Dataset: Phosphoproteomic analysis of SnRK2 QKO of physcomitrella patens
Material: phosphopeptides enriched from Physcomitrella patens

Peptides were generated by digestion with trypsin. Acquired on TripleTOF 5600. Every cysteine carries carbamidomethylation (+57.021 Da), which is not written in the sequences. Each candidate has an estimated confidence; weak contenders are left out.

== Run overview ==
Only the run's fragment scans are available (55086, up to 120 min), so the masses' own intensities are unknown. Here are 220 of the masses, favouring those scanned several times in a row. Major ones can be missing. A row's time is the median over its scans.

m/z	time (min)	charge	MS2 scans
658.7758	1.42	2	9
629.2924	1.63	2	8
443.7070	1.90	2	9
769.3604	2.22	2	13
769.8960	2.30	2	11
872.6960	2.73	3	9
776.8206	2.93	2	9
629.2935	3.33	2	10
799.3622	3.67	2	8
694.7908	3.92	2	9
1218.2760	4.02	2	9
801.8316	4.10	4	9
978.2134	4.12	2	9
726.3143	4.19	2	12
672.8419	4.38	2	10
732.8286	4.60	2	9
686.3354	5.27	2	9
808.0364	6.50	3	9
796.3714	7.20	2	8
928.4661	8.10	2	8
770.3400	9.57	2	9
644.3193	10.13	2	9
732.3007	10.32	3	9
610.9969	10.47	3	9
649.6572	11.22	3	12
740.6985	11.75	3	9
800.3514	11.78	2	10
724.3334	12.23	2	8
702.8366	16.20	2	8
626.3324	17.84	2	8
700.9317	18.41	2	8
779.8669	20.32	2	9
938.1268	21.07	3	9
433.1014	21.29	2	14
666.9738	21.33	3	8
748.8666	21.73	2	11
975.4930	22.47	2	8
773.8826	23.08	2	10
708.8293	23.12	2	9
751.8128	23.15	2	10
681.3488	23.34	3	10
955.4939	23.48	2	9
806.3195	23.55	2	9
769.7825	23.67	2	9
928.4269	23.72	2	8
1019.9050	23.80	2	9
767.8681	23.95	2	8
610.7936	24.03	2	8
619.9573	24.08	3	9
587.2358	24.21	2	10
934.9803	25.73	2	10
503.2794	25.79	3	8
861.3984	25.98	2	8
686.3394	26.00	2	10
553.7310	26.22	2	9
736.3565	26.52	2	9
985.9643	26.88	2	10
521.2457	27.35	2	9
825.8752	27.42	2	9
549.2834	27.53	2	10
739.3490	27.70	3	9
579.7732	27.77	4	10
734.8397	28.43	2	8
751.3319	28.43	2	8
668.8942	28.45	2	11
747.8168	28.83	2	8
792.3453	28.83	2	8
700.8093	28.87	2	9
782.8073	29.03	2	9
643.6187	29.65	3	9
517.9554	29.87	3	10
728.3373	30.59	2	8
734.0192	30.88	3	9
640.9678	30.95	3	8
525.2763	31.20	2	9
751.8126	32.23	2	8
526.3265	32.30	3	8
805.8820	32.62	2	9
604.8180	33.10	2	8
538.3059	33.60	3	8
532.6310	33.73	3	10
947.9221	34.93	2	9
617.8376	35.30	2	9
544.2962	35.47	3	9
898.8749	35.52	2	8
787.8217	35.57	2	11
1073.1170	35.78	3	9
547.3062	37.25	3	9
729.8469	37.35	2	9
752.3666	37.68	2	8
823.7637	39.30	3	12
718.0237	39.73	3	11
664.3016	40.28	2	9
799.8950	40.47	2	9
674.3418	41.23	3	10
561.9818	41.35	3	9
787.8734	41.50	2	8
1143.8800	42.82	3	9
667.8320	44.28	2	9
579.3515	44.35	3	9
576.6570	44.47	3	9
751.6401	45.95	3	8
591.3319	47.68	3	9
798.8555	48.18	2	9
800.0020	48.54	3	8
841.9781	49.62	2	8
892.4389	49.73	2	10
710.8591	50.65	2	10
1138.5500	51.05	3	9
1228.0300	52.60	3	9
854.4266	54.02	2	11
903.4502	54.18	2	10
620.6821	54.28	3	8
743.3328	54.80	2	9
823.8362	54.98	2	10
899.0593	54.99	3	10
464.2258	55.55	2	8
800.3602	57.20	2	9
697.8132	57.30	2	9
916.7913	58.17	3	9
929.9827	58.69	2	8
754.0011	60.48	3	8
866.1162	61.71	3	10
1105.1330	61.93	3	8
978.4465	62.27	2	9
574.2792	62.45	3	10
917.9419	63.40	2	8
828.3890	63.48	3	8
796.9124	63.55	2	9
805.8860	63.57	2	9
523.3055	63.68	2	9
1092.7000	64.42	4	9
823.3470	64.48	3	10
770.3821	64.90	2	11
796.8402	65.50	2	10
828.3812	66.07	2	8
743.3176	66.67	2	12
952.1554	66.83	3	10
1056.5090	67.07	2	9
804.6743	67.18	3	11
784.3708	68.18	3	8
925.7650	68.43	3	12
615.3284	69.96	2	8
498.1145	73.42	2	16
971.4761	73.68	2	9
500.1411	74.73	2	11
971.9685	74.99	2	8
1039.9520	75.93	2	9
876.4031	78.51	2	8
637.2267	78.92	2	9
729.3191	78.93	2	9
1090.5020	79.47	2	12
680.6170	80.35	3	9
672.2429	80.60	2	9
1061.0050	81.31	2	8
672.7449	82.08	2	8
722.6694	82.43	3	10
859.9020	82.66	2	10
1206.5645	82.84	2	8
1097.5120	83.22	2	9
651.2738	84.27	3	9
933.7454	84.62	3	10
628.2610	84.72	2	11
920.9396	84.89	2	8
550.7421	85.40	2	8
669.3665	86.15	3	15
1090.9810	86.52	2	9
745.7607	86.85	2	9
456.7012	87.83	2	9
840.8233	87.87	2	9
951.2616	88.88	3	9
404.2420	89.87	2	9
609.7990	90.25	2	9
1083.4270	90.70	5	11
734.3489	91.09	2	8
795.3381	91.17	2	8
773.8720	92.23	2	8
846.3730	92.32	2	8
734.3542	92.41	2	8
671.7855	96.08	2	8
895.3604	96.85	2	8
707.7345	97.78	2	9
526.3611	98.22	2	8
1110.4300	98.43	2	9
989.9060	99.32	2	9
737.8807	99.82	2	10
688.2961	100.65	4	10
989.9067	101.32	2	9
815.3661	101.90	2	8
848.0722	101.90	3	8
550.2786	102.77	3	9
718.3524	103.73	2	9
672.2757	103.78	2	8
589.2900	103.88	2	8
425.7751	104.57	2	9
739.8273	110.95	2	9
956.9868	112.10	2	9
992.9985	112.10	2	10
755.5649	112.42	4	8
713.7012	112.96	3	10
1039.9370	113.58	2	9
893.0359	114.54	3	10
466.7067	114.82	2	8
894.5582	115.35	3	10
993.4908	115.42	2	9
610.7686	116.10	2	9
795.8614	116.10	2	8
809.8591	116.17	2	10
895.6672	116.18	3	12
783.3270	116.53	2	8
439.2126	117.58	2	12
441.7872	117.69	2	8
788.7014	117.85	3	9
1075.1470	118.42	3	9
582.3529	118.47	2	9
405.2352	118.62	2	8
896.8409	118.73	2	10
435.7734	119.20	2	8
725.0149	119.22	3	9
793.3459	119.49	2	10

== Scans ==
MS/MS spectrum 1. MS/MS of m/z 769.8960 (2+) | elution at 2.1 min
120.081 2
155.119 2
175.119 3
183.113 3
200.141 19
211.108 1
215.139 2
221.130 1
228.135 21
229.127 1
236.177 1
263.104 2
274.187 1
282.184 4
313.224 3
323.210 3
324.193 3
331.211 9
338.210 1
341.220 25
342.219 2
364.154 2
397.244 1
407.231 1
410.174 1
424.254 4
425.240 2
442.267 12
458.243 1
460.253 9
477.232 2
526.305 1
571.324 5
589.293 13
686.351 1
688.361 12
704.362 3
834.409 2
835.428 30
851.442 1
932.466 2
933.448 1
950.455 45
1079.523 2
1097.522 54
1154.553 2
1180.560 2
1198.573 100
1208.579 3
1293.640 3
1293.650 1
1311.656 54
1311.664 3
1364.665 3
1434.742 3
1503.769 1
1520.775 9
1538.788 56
Best match: NLLTFDFVEEGVR [99%]
Marked peaks:
m/z 120.081: F immonium
m/z 175.119: y_1
m/z 200.141: a_2
m/z 211.108: b_2-NH3
m/z 215.139: int LT
m/z 228.135: b_2
m/z 263.104: int FD
m/z 274.187: y_2
m/z 313.224: a_3
m/z 323.210: b_3-H2O
m/z 324.193: b_3-NH3
m/z 331.211: y_3
m/z 341.220: b_3
m/z 424.254: b_4-H2O
m/z 425.240: b_4-NH3
m/z 442.267: b_4
m/z 460.253: y_4
m/z 477.232: int LTFD
m/z 571.324: b_5-H2O
m/z 589.293: y_5
m/z 686.351: b_6-H2O
m/z 688.361: y_6
m/z 704.362: b_6
m/z 834.409: b_7-NH3
m/z 835.428: y_7
m/z 851.442: b_7
m/z 950.455: y_8
m/z 1079.523: b_9
m/z 1097.522: y_9
m/z 1180.560: y_10-H2O
m/z 1198.573: y_10
m/z 1208.579: b_10
m/z 1293.650: y_11-H2O
m/z 1311.656: y_11
m/z 1364.665: b_12
m/z 1538.788: p

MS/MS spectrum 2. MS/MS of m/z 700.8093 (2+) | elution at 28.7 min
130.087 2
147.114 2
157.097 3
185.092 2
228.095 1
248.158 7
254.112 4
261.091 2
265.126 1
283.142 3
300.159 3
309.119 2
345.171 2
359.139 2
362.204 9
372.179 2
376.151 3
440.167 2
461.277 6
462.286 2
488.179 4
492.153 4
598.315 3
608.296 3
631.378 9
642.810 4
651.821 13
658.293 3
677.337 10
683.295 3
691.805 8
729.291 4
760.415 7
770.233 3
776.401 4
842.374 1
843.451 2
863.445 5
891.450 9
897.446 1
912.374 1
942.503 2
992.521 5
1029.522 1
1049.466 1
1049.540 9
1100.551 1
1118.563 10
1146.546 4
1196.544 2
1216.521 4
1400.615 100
Best match: SPS(ph)GTMEGIVNTK [98%]
Marked peaks:
m/z 130.087: y_1-NH3
m/z 147.114: y_1
m/z 157.097: a_2
m/z 185.092: b_2
m/z 248.158: y_2
m/z 254.112: b_3-H3PO4
m/z 261.091: int ME
m/z 345.171: y_3-NH3
m/z 362.204: y_3
m/z 461.277: y_4
m/z 492.153: b_5-H2O
m/z 608.296: y_12-H3PO4++
m/z 631.378: y_6
m/z 651.821: p-H3PO4++
m/z 691.805: p-H2O++
m/z 729.291: b_8-H3PO4
m/z 760.415: y_7
m/z 770.233: b_7
m/z 842.374: b_9-H3PO4
m/z 891.450: y_8
m/z 992.521: y_9
m/z 1049.540: y_10
m/z 1118.563: y_11-H3PO4
m/z 1216.521: y_11
m/z 1400.615: p

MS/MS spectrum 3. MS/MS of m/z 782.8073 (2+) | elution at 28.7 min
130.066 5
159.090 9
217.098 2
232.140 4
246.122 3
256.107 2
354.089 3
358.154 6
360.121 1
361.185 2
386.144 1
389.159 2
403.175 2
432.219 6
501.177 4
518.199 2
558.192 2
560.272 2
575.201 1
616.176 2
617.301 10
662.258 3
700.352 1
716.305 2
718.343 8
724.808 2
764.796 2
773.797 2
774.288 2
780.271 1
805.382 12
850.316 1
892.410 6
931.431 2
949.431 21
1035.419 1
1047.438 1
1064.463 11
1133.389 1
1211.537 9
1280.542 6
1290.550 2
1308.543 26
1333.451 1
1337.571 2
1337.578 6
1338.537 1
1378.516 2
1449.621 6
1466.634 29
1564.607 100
Best match: WS(ph)FDGSSTGQAEGR [99%]
Marked peaks:
m/z 159.090: W immonium
m/z 232.140: y_2
m/z 256.107: b_2-H3PO4
m/z 354.089: b_2
m/z 361.185: y_3
m/z 403.175: b_3-H3PO4
m/z 432.219: y_4
m/z 518.199: b_4-H3PO4
m/z 560.272: y_5
m/z 616.176: b_4
m/z 617.301: y_6
m/z 662.258: b_6-H3PO4
m/z 718.343: y_7
m/z 773.797: p-H2O++
m/z 774.288: p-NH3++
m/z 805.382: y_8
m/z 892.410: y_9
m/z 931.431: y_10-H2O
m/z 949.431: y_10
m/z 1035.419: b_10-H3PO4
m/z 1047.438: y_11-NH3
m/z 1064.463: y_11
m/z 1133.389: b_10
m/z 1211.537: y_12
m/z 1280.542: y_13-H3PO4
m/z 1333.451: b_12
m/z 1378.516: y_13
m/z 1564.607: p

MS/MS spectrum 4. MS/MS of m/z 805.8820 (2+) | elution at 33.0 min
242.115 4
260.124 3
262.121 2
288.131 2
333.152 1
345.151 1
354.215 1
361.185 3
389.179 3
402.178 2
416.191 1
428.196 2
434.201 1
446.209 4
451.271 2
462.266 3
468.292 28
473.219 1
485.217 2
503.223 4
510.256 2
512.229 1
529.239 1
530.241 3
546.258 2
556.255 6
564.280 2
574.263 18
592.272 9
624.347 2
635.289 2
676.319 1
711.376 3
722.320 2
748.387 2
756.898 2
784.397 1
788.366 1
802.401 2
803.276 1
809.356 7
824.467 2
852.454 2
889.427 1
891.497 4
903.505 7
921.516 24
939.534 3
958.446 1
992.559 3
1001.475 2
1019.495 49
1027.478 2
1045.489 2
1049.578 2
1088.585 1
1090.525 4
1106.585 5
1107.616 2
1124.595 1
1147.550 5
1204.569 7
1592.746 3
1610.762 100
Best match: TGTFGGAPLSSS(ph)PPVR [98%]
Marked peaks:
m/z 242.115: b_3-H2O
m/z 260.124: b_3
m/z 354.215: y_3-NH3
m/z 389.179: b_4-H2O
m/z 451.271: y_4-NH3
m/z 468.292: y_4
m/z 503.223: b_6-H2O
m/z 564.280: a_7
m/z 574.263: b_7-H2O
m/z 592.272: b_7
m/z 624.347: y_6-H3PO4
m/z 635.289: y_5
m/z 676.319: y_13++
m/z 711.376: y_7-H3PO4
m/z 722.320: y_6
m/z 756.898: p-H3PO4++
m/z 784.397: b_9-H2O
m/z 802.401: b_9
m/z 809.356: y_7
m/z 824.467: y_8-H3PO4
m/z 921.516: y_9-H3PO4
m/z 992.559: y_10-H3PO4
m/z 1001.475: y_9-H2O
m/z 1019.495: y_9
m/z 1045.489: b_12-H3PO4
m/z 1049.578: y_11-H3PO4
m/z 1090.525: y_10
m/z 1106.585: y_12-H3PO4
m/z 1147.550: y_11
m/z 1204.569: y_12
m/z 1610.762: p

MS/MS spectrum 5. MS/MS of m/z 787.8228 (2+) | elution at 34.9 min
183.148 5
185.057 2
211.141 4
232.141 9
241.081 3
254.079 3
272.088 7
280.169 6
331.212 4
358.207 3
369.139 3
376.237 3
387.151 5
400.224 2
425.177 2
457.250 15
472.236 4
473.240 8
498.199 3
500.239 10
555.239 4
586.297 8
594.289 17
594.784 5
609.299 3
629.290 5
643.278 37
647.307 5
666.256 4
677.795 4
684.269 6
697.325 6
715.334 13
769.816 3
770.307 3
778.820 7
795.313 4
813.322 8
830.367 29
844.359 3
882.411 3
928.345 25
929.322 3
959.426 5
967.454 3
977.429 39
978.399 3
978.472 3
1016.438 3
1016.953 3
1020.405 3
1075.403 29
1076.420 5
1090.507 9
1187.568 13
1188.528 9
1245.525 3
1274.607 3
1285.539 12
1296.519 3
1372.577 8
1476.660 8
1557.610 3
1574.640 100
Best match: DSSPLFDEEGS(ph)VGR [99%]
Marked peaks:
m/z 185.057: b_2-H2O
m/z 232.141: y_2
m/z 272.088: b_3-H2O
m/z 331.212: y_3
m/z 369.139: b_4-H2O
m/z 387.151: b_4
m/z 400.224: y_4-H3PO4
m/z 457.250: y_5-H3PO4
m/z 473.240: int PLFD
m/z 498.199: y_4
m/z 500.239: b_5
m/z 555.239: y_5
m/z 586.297: y_6-H3PO4
m/z 594.289: y_11-H3PO4++
m/z 629.290: b_6-H2O
m/z 643.278: y_11++
m/z 647.307: b_6
m/z 666.256: y_6-H2O
m/z 677.795: y_12-H2O++
m/z 684.269: y_6
m/z 715.334: y_7-H3PO4
m/z 778.820: p-H2O++
m/z 795.313: y_7-H2O
m/z 813.322: y_7
m/z 830.367: y_8-H3PO4
m/z 928.345: y_8
m/z 977.429: y_9-H3PO4
m/z 1020.405: b_9
m/z 1075.403: y_9
m/z 1090.507: y_10-H3PO4
m/z 1187.568: y_11-H3PO4
m/z 1245.525: b_12-H3PO4
m/z 1274.607: y_12-H3PO4
m/z 1285.539: y_11
m/z 1372.577: y_12
m/z 1574.640: p

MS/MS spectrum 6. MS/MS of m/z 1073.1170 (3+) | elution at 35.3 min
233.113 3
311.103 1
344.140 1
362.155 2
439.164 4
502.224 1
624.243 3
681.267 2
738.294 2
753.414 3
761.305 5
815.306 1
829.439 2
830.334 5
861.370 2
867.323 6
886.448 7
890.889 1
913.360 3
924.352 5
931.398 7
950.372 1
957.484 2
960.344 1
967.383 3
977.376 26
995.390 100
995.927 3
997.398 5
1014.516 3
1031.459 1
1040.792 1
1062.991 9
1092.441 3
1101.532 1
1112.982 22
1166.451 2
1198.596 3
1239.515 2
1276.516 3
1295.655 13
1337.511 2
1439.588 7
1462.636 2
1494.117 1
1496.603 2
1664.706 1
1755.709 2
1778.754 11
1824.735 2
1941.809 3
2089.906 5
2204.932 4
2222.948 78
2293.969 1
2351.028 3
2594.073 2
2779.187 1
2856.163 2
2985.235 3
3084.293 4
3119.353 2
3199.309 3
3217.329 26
Best match: M(ox)YQGGAGGEGAPPSYGGSDS(ph)PPSGAGPKIEEVD [95%]
Marked peaks:
m/z 233.113: y_2
m/z 311.103: b_2
m/z 344.140: y_3-H2O
m/z 362.155: y_3
m/z 439.164: b_3
m/z 624.243: b_6
m/z 681.267: b_7
m/z 738.294: b_8
m/z 829.439: y_7
m/z 861.370: y_17++
m/z 867.323: b_9
m/z 886.448: y_8
m/z 924.352: b_10
m/z 957.484: y_9
m/z 977.376: b_11-H2O
m/z 995.390: b_11
m/z 1014.516: y_10
m/z 1062.991: y_22-H3PO4++
m/z 1092.441: b_12
m/z 1101.532: y_11
m/z 1198.596: y_12
m/z 1276.516: b_14
m/z 1295.655: y_13
m/z 1439.588: b_15
m/z 1462.636: y_14
m/z 1496.603: b_16
m/z 1664.706: y_16
m/z 1755.709: b_19
m/z 1778.754: y_18
m/z 1824.735: b_20-H3PO4
m/z 1941.809: y_19
m/z 2204.932: y_22-H2O
m/z 2222.948: y_22
m/z 2293.969: y_23
m/z 2351.028: y_24
m/z 2594.073: y_27
m/z 2779.187: y_30
m/z 2856.163: b_30
m/z 2985.235: b_31
m/z 3084.293: b_32
m/z 3217.329: p

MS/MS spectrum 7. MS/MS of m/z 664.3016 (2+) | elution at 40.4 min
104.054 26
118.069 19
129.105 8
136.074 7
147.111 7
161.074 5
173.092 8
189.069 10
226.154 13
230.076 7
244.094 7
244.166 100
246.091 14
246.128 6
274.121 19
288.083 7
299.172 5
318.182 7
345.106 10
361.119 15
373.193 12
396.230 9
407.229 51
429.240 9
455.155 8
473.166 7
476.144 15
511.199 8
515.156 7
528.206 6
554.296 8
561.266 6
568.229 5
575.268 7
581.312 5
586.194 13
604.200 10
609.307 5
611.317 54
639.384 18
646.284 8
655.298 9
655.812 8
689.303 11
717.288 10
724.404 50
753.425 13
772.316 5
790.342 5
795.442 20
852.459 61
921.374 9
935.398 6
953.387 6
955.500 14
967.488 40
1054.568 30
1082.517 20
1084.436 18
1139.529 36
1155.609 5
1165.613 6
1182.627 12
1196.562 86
Best match: MGGDDGALGFYPK [99%]
Marked peaks:
m/z 104.054: M immonium
m/z 136.074: Y immonium
m/z 147.111: y_1
m/z 161.074: a_2
m/z 189.069: b_2
m/z 226.154: y_2-H2O
m/z 230.076: int GGD
m/z 244.094: int DGA
m/z 244.166: y_2
m/z 246.091: b_3
m/z 288.083: int GDD
m/z 299.172: int GALG
m/z 318.182: int LGF
m/z 345.106: int GGDD
m/z 361.119: b_4
m/z 407.229: y_3
m/z 476.144: b_5
m/z 515.156: b_6-H2O
m/z 554.296: y_4
m/z 561.266: y_11-H2O++
m/z 586.194: b_7-H2O
m/z 604.200: b_7
m/z 611.317: y_5
m/z 655.298: p-H2O++
m/z 717.288: b_8
m/z 724.404: y_6
m/z 795.442: y_7
m/z 852.459: y_8
m/z 921.374: b_10
m/z 967.488: y_9
m/z 1082.517: y_10
m/z 1084.436: b_11
m/z 1139.529: y_11
m/z 1196.562: y_12

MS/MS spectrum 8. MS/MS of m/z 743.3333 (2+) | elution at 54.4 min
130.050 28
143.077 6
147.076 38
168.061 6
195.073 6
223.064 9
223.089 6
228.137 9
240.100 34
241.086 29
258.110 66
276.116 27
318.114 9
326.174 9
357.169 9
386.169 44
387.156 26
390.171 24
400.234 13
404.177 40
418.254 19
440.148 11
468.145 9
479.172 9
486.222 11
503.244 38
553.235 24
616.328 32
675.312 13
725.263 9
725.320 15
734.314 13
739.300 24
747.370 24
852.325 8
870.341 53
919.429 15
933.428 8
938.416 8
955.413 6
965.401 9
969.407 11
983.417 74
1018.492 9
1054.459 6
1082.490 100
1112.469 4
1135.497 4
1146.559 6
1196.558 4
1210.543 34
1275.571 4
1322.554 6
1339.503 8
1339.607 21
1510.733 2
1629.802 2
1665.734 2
Best match: LM(ox)EYGEMLVQEQ [99%]
Marked peaks:
m/z 130.050: y_1-NH3
m/z 147.076: y_1
m/z 258.110: y_2-H2O
m/z 276.116: y_2
m/z 318.114: int GEM
m/z 386.169: y_3-H2O
m/z 387.156: y_3-NH3
m/z 390.171: b_3
m/z 404.177: y_3
m/z 440.148: int M(ox)EY
m/z 486.222: y_4-NH3
m/z 503.244: y_4
m/z 553.235: b_4
m/z 616.328: y_5
m/z 734.314: p-H2O++
m/z 739.300: b_6
m/z 747.370: y_6
m/z 852.325: b_7-H2O
m/z 870.341: b_7
m/z 933.428: y_8
m/z 965.401: b_8-H2O
m/z 983.417: b_8
m/z 1018.492: b_9-CH4SO
m/z 1082.490: b_9
m/z 1210.543: b_10
m/z 1322.554: b_11-NH3
m/z 1339.607: b_11

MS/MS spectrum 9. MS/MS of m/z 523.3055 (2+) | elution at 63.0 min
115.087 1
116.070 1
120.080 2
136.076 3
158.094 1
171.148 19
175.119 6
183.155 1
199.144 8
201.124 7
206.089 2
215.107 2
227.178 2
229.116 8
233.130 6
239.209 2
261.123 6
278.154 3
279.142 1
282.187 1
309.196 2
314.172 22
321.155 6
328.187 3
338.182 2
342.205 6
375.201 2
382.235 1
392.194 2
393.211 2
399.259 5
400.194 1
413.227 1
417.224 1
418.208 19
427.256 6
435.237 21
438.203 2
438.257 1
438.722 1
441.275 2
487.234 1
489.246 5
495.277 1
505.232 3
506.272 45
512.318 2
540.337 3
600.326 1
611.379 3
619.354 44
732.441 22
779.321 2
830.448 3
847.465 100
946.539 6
Best match: VVDLLAPYR [99%]
Marked peaks:
m/z 136.076: Y immonium
m/z 158.094: y_1-NH3
m/z 171.148: a_2
m/z 175.119: y_1
m/z 199.144: b_2
m/z 201.124: int DL-CO
m/z 229.116: int DL
m/z 233.130: int PY-CO
m/z 261.123: int PY
m/z 314.172: b_3
m/z 321.155: y_2-NH3
m/z 328.187: int VDL
m/z 338.182: y_2
m/z 399.259: a_4
m/z 417.224: y_3-H2O
m/z 418.208: y_3-NH3
m/z 427.256: b_4
m/z 435.237: y_3
m/z 489.246: y_4-NH3
m/z 506.272: y_4
m/z 540.337: b_5
m/z 611.379: b_6
m/z 619.354: y_5
m/z 732.441: y_6
m/z 830.448: y_7-NH3
m/z 847.465: y_7
m/z 946.539: y_8

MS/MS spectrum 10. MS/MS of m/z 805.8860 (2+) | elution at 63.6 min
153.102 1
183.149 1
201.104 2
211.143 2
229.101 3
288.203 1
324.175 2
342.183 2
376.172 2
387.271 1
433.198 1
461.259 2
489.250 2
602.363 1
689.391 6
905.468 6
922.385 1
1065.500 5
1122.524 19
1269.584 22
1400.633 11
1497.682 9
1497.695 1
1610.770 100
Best match: LPMFGCTDSSQVLR [99%]
Marked peaks:
m/z 183.149: a_2
m/z 201.104: int PM-CO
m/z 211.143: b_2
m/z 229.101: int PM
m/z 288.203: y_2
m/z 324.175: b_3-H2O
m/z 342.183: b_3
m/z 376.172: int PMF
m/z 387.271: y_3
m/z 461.259: a_4
m/z 489.250: b_4
m/z 602.363: y_5
m/z 689.391: y_6
m/z 905.468: y_8
m/z 922.385: b_8
m/z 1065.500: y_9
m/z 1122.524: y_10
m/z 1269.584: y_11
m/z 1400.633: y_12
m/z 1497.682: y_13
m/z 1610.770: p

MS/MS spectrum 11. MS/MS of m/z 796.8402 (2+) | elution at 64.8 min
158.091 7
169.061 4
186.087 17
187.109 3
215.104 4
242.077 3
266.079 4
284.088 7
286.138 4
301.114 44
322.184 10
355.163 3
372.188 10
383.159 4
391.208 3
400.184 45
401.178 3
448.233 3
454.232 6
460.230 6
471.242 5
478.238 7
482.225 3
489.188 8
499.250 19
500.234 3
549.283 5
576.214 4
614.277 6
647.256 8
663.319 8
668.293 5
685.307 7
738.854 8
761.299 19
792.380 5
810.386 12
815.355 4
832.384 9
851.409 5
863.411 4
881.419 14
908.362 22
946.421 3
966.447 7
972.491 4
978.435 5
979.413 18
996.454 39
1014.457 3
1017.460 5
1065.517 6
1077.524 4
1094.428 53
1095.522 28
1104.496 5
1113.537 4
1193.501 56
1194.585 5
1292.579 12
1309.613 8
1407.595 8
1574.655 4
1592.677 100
Best match: NADVVDAFNASS(ph)FR [98%]
Marked peaks:
m/z 158.091: a_2
m/z 169.061: b_2-NH3
m/z 186.087: b_2
m/z 187.109: int DV-CO
m/z 215.104: int DV
m/z 284.088: b_3-NH3
m/z 286.138: int ADV
m/z 301.114: b_3
m/z 322.184: y_2
m/z 372.188: a_4
m/z 383.159: b_4-NH3
m/z 391.208: y_3-H3PO4
m/z 400.184: b_4
m/z 478.238: y_4-H3PO4
m/z 482.225: b_5-NH3
m/z 489.188: y_3
m/z 499.250: b_5
m/z 549.283: y_5-H3PO4
m/z 576.214: y_4
m/z 614.277: b_6
m/z 647.256: y_5
m/z 663.319: y_6-H3PO4
m/z 668.293: b_7-NH3
m/z 685.307: b_7
m/z 761.299: y_6
m/z 810.386: y_7-H3PO4
m/z 815.355: b_8-NH3
m/z 832.384: b_8
m/z 881.419: y_8-H3PO4
m/z 908.362: y_7
m/z 946.421: b_9
m/z 979.413: y_8
m/z 996.454: y_9-H3PO4
m/z 1017.460: b_10
m/z 1094.428: y_9
m/z 1095.522: y_10-H3PO4
m/z 1104.496: b_11
m/z 1193.501: y_10
m/z 1194.585: y_11-H3PO4
m/z 1292.579: y_11
m/z 1309.613: y_12-H3PO4
m/z 1407.595: y_12
m/z 1592.677: p

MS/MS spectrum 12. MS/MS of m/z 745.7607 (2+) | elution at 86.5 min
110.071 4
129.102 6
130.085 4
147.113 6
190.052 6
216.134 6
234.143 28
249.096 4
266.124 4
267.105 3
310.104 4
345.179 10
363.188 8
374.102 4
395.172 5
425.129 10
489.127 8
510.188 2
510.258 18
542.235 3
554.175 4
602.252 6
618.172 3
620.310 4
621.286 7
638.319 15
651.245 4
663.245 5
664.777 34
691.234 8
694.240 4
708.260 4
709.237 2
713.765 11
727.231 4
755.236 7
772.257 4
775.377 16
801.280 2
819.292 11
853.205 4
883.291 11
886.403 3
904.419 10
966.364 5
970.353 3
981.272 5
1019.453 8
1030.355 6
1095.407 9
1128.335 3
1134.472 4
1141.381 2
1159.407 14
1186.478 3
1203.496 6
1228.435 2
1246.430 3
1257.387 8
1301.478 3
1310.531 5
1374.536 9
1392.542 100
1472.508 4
Best match: (ac)-M(ox)S(ph)DDEHQFESK [99%]
Marked peaks:
m/z 110.071: H immonium
m/z 129.102: y_1-H2O
m/z 130.085: y_1-NH3
m/z 147.113: y_1
m/z 190.052: b_1
m/z 216.134: y_2-H2O
m/z 234.143: y_2
m/z 266.124: int HQ
m/z 345.179: y_3-H2O
m/z 363.188: y_3
m/z 374.102: b_3-H3PO4
m/z 489.127: b_4-H3PO4
m/z 510.258: y_4
m/z 542.235: int EHQF
m/z 602.252: y_10-H3PO4++
m/z 618.172: b_5-H3PO4
m/z 620.310: y_5-H2O
m/z 621.286: y_5-NH3
m/z 638.319: y_5
m/z 651.245: y_10++
m/z 713.765: p-CH4SO++
m/z 755.236: b_6-H3PO4
m/z 775.377: y_6
m/z 853.205: b_6
m/z 883.291: b_7-H3PO4
m/z 886.403: y_7-H2O
m/z 904.419: y_7
m/z 981.272: b_7
m/z 1019.453: y_8
m/z 1030.355: b_8-H3PO4
m/z 1128.335: b_8
m/z 1134.472: y_9
m/z 1159.407: b_9-H3PO4
m/z 1203.496: y_10-H3PO4
m/z 1246.430: b_10-H3PO4
m/z 1257.387: b_9
m/z 1301.478: y_10

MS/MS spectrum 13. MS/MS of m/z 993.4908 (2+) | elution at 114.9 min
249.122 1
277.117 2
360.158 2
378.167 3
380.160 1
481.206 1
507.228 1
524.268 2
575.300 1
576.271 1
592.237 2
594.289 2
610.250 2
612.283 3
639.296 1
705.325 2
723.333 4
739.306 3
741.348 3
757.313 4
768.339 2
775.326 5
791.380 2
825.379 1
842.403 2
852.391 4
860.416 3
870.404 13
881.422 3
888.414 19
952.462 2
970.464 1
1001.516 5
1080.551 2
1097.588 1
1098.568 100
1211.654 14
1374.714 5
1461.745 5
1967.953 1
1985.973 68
Best match: FETFSYLPPLTDDEIAK [99%]
Marked peaks:
m/z 249.122: a_2
m/z 277.117: b_2
m/z 360.158: b_3-H2O
m/z 378.167: b_3
m/z 507.228: b_4-H2O
m/z 524.268: int PPLTD
m/z 575.300: y_5
m/z 639.296: int PPLTDD
m/z 757.313: b_6-H2O
m/z 775.326: b_6
m/z 791.380: y_7
m/z 860.416: a_7
m/z 870.404: b_7-H2O
m/z 888.414: b_7
m/z 1001.516: y_9
m/z 1080.551: y_10-H2O
m/z 1098.568: y_10
m/z 1211.654: y_11
m/z 1374.714: y_12
m/z 1461.745: y_13
m/z 1985.973: p

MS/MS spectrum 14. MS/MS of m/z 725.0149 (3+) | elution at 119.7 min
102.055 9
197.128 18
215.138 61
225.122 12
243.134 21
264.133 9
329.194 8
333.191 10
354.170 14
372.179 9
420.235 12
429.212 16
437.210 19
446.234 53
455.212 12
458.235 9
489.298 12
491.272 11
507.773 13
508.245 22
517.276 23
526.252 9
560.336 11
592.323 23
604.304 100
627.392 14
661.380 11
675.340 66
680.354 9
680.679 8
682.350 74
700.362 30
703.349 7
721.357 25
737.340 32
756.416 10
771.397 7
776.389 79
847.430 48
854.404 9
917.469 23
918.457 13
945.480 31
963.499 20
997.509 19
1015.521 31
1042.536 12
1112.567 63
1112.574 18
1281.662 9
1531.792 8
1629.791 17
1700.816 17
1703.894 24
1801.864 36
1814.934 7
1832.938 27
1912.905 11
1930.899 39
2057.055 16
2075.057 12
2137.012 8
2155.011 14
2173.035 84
Best match: ELETARPPS(ph)PPAATASAPSSR [99%]
Marked peaks:
m/z 102.055: a_1
m/z 215.138: a_2
m/z 225.122: b_2-H2O
m/z 243.134: b_2
m/z 329.194: int TAR
m/z 354.170: b_3-H2O
m/z 372.179: b_3
m/z 429.212: y_4-NH3
m/z 446.234: y_4
m/z 455.212: b_4-H2O
m/z 458.235: int ETAR
m/z 517.276: y_5
m/z 526.252: b_5-H2O
m/z 604.304: y_6
m/z 675.340: y_7
m/z 682.350: b_6-H2O
m/z 700.362: b_6
m/z 737.340: y_15++
m/z 776.389: y_8
m/z 847.430: y_9
m/z 918.457: y_10
m/z 963.499: b_9-H3PO4
m/z 997.509: y_11-H2O
m/z 1015.521: y_11
m/z 1112.567: y_12
m/z 1531.792: y_16-H3PO4
m/z 1629.791: y_16
m/z 1700.816: y_17
m/z 1703.894: y_18-H3PO4
m/z 1801.864: y_18
m/z 1832.938: y_19-H3PO4
m/z 1912.905: y_19-H2O
m/z 1930.899: y_19
m/z 2173.035: p

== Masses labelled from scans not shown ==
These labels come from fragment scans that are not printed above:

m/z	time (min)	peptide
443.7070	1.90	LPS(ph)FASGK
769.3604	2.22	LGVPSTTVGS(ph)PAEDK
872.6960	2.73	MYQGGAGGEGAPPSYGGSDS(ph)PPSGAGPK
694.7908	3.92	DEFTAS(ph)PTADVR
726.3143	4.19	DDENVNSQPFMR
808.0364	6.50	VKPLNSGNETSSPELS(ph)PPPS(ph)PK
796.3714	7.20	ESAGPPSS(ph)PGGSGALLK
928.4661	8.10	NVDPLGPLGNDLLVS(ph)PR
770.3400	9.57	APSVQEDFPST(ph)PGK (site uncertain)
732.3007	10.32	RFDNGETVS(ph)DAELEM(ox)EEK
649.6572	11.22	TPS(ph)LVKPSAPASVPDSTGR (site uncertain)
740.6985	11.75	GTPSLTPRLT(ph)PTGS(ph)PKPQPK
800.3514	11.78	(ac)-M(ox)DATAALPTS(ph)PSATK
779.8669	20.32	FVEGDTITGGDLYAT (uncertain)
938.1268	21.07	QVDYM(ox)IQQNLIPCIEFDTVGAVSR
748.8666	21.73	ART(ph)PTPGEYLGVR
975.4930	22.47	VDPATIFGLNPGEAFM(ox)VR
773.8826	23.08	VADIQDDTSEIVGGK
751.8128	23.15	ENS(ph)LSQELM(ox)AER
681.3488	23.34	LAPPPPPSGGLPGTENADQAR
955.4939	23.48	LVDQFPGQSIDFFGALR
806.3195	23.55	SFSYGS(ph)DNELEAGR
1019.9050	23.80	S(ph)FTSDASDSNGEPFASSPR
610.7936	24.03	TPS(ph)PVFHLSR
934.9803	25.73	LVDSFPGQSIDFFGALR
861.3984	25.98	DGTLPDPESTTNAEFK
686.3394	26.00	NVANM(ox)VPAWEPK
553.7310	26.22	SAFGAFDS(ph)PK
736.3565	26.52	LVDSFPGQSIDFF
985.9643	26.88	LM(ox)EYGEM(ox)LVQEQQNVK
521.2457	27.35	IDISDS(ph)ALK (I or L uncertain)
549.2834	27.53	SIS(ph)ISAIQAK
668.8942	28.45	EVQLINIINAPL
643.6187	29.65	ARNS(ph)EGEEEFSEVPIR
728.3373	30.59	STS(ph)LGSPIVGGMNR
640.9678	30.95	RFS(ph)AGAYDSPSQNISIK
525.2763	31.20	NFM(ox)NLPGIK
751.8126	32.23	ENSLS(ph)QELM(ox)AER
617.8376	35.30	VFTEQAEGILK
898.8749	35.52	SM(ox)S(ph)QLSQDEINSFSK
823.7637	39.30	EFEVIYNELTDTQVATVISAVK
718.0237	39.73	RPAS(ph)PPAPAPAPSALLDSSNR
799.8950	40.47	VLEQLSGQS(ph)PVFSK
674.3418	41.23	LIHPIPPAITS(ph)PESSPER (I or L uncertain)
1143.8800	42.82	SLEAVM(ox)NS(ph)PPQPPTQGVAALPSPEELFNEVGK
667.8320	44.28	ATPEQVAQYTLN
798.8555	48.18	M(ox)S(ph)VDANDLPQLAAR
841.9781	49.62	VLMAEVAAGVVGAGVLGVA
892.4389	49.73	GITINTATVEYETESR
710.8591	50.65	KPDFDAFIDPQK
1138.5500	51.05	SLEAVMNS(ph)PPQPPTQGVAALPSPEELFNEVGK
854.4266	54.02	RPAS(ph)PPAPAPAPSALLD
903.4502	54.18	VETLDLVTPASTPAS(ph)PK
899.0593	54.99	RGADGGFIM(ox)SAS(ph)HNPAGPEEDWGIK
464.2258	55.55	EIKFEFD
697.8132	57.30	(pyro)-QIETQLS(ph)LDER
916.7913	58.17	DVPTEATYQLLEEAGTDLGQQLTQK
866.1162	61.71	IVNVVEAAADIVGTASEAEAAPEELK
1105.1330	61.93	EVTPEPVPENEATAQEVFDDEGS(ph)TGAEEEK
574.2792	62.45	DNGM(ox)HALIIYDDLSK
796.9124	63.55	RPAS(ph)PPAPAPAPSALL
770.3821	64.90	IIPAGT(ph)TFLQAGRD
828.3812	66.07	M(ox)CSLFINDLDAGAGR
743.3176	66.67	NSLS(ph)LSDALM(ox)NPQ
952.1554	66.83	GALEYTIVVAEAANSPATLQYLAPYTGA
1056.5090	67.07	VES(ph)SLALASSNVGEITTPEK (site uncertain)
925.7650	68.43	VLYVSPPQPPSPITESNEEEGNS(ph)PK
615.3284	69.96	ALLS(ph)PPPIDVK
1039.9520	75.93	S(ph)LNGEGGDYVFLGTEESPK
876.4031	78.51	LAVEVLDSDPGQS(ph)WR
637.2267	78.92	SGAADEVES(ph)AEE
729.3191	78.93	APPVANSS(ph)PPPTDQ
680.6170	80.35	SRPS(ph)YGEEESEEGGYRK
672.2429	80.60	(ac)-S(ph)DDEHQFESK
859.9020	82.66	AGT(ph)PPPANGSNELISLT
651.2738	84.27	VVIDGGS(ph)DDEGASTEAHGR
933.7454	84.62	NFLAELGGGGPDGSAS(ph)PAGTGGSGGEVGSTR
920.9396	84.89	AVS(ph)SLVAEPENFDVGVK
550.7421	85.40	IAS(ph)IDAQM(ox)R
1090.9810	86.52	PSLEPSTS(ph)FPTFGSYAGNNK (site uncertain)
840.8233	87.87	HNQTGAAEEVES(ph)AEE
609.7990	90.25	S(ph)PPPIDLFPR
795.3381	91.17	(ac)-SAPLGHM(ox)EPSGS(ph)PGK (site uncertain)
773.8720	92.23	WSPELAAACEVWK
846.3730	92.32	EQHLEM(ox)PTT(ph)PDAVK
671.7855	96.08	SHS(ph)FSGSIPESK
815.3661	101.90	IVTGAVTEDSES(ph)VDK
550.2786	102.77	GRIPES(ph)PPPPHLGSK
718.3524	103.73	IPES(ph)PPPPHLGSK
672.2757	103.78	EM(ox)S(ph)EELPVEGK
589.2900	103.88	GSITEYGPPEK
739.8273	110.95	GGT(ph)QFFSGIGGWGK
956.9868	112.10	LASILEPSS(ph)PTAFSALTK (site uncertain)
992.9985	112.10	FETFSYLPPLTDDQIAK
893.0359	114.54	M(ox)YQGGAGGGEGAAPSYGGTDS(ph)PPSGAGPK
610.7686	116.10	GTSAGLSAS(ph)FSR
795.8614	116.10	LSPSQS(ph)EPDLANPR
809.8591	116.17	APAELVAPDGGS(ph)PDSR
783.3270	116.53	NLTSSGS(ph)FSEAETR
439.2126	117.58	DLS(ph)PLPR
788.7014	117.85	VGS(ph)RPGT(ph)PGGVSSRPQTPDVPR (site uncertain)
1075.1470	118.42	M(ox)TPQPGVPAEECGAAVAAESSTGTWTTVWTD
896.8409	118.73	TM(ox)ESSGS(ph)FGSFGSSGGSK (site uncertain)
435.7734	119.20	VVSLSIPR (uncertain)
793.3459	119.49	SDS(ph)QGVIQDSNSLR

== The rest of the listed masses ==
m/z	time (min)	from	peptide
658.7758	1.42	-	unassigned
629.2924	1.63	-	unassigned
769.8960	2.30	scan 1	NLLTFDFVEEGVR
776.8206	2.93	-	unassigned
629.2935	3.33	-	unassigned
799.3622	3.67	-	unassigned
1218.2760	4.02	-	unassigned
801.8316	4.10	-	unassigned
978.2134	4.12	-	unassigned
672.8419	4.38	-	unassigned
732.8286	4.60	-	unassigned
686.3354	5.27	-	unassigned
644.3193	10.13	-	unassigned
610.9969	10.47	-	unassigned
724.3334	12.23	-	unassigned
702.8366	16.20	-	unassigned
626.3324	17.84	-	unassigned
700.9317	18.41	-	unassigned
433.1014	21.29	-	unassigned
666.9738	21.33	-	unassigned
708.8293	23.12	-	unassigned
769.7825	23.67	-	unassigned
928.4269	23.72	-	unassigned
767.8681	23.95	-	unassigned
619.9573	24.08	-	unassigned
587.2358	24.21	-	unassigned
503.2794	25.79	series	likely an ethoxylated polymer, one of a series with steps of C2H4O
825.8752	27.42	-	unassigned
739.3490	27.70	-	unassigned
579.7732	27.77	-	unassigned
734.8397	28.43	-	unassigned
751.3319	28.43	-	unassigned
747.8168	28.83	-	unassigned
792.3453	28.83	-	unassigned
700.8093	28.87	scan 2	SPS(ph)GTMEGIVNTK
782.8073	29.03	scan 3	WS(ph)FDGSSTGQAEGR
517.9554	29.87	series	likely an ethoxylated polymer, one of a series with steps of C2H4O
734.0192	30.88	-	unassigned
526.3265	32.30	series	likely an ethoxylated polymer, one of a series with steps of C2H4O
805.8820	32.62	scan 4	TGTFGGAPLSSS(ph)PPVR
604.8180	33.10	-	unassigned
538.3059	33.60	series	likely an ethoxylated polymer, one of a series with steps of C2H4O
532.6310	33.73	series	likely an ethoxylated polymer, one of a series with steps of C2H4O
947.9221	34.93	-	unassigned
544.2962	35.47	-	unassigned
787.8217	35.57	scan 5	DSSPLFDEEGS(ph)VGR
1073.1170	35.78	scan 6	M(ox)YQGGAGGEGAPPSYGGSDS(ph)PPSGAGPKIEEVD
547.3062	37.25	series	likely an ethoxylated polymer, one of a series with steps of C2H4O
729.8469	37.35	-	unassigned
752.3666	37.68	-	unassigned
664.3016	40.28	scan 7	MGGDDGALGFYPK
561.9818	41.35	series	likely an ethoxylated polymer, one of a series with steps of C2H4O
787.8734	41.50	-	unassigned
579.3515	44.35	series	likely an ethoxylated polymer, one of a series with steps of C2H4O
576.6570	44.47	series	likely an ethoxylated polymer, one of a series with steps of C2H4O
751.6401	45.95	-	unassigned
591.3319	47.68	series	likely an ethoxylated polymer, one of a series with steps of C2H4O
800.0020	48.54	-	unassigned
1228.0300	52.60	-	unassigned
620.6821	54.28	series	likely an ethoxylated polymer, one of a series with steps of C2H4O
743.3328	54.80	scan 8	LM(ox)EYGEMLVQEQ
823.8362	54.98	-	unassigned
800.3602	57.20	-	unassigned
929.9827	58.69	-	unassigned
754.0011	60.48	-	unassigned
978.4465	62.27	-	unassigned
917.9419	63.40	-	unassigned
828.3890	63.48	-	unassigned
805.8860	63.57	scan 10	LPMFGCTDSSQVLR
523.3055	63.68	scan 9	VVDLLAPYR
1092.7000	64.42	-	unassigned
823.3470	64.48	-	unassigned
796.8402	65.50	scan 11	NADVVDAFNASS(ph)FR
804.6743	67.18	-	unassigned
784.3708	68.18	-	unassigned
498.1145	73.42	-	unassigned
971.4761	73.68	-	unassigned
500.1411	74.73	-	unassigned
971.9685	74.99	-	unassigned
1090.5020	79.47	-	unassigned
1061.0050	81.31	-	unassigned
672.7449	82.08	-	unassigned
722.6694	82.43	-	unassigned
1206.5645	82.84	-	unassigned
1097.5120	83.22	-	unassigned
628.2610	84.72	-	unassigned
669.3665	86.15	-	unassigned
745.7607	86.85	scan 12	(ac)-M(ox)S(ph)DDEHQFESK
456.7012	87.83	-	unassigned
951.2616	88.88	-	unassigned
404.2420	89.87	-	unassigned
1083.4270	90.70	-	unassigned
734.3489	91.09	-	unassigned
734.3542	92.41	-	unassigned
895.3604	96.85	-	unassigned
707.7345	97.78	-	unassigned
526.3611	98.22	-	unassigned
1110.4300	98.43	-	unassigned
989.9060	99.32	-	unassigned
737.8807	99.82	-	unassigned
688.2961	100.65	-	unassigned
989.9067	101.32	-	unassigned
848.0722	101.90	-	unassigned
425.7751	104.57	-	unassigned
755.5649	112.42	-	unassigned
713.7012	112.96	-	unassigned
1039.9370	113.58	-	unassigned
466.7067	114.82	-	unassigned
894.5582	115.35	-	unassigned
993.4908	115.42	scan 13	FETFSYLPPLTDDEIAK
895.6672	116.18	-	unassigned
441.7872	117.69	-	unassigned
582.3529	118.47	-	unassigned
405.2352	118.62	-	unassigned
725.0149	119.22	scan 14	ELETARPPS(ph)PPAATASAPSSR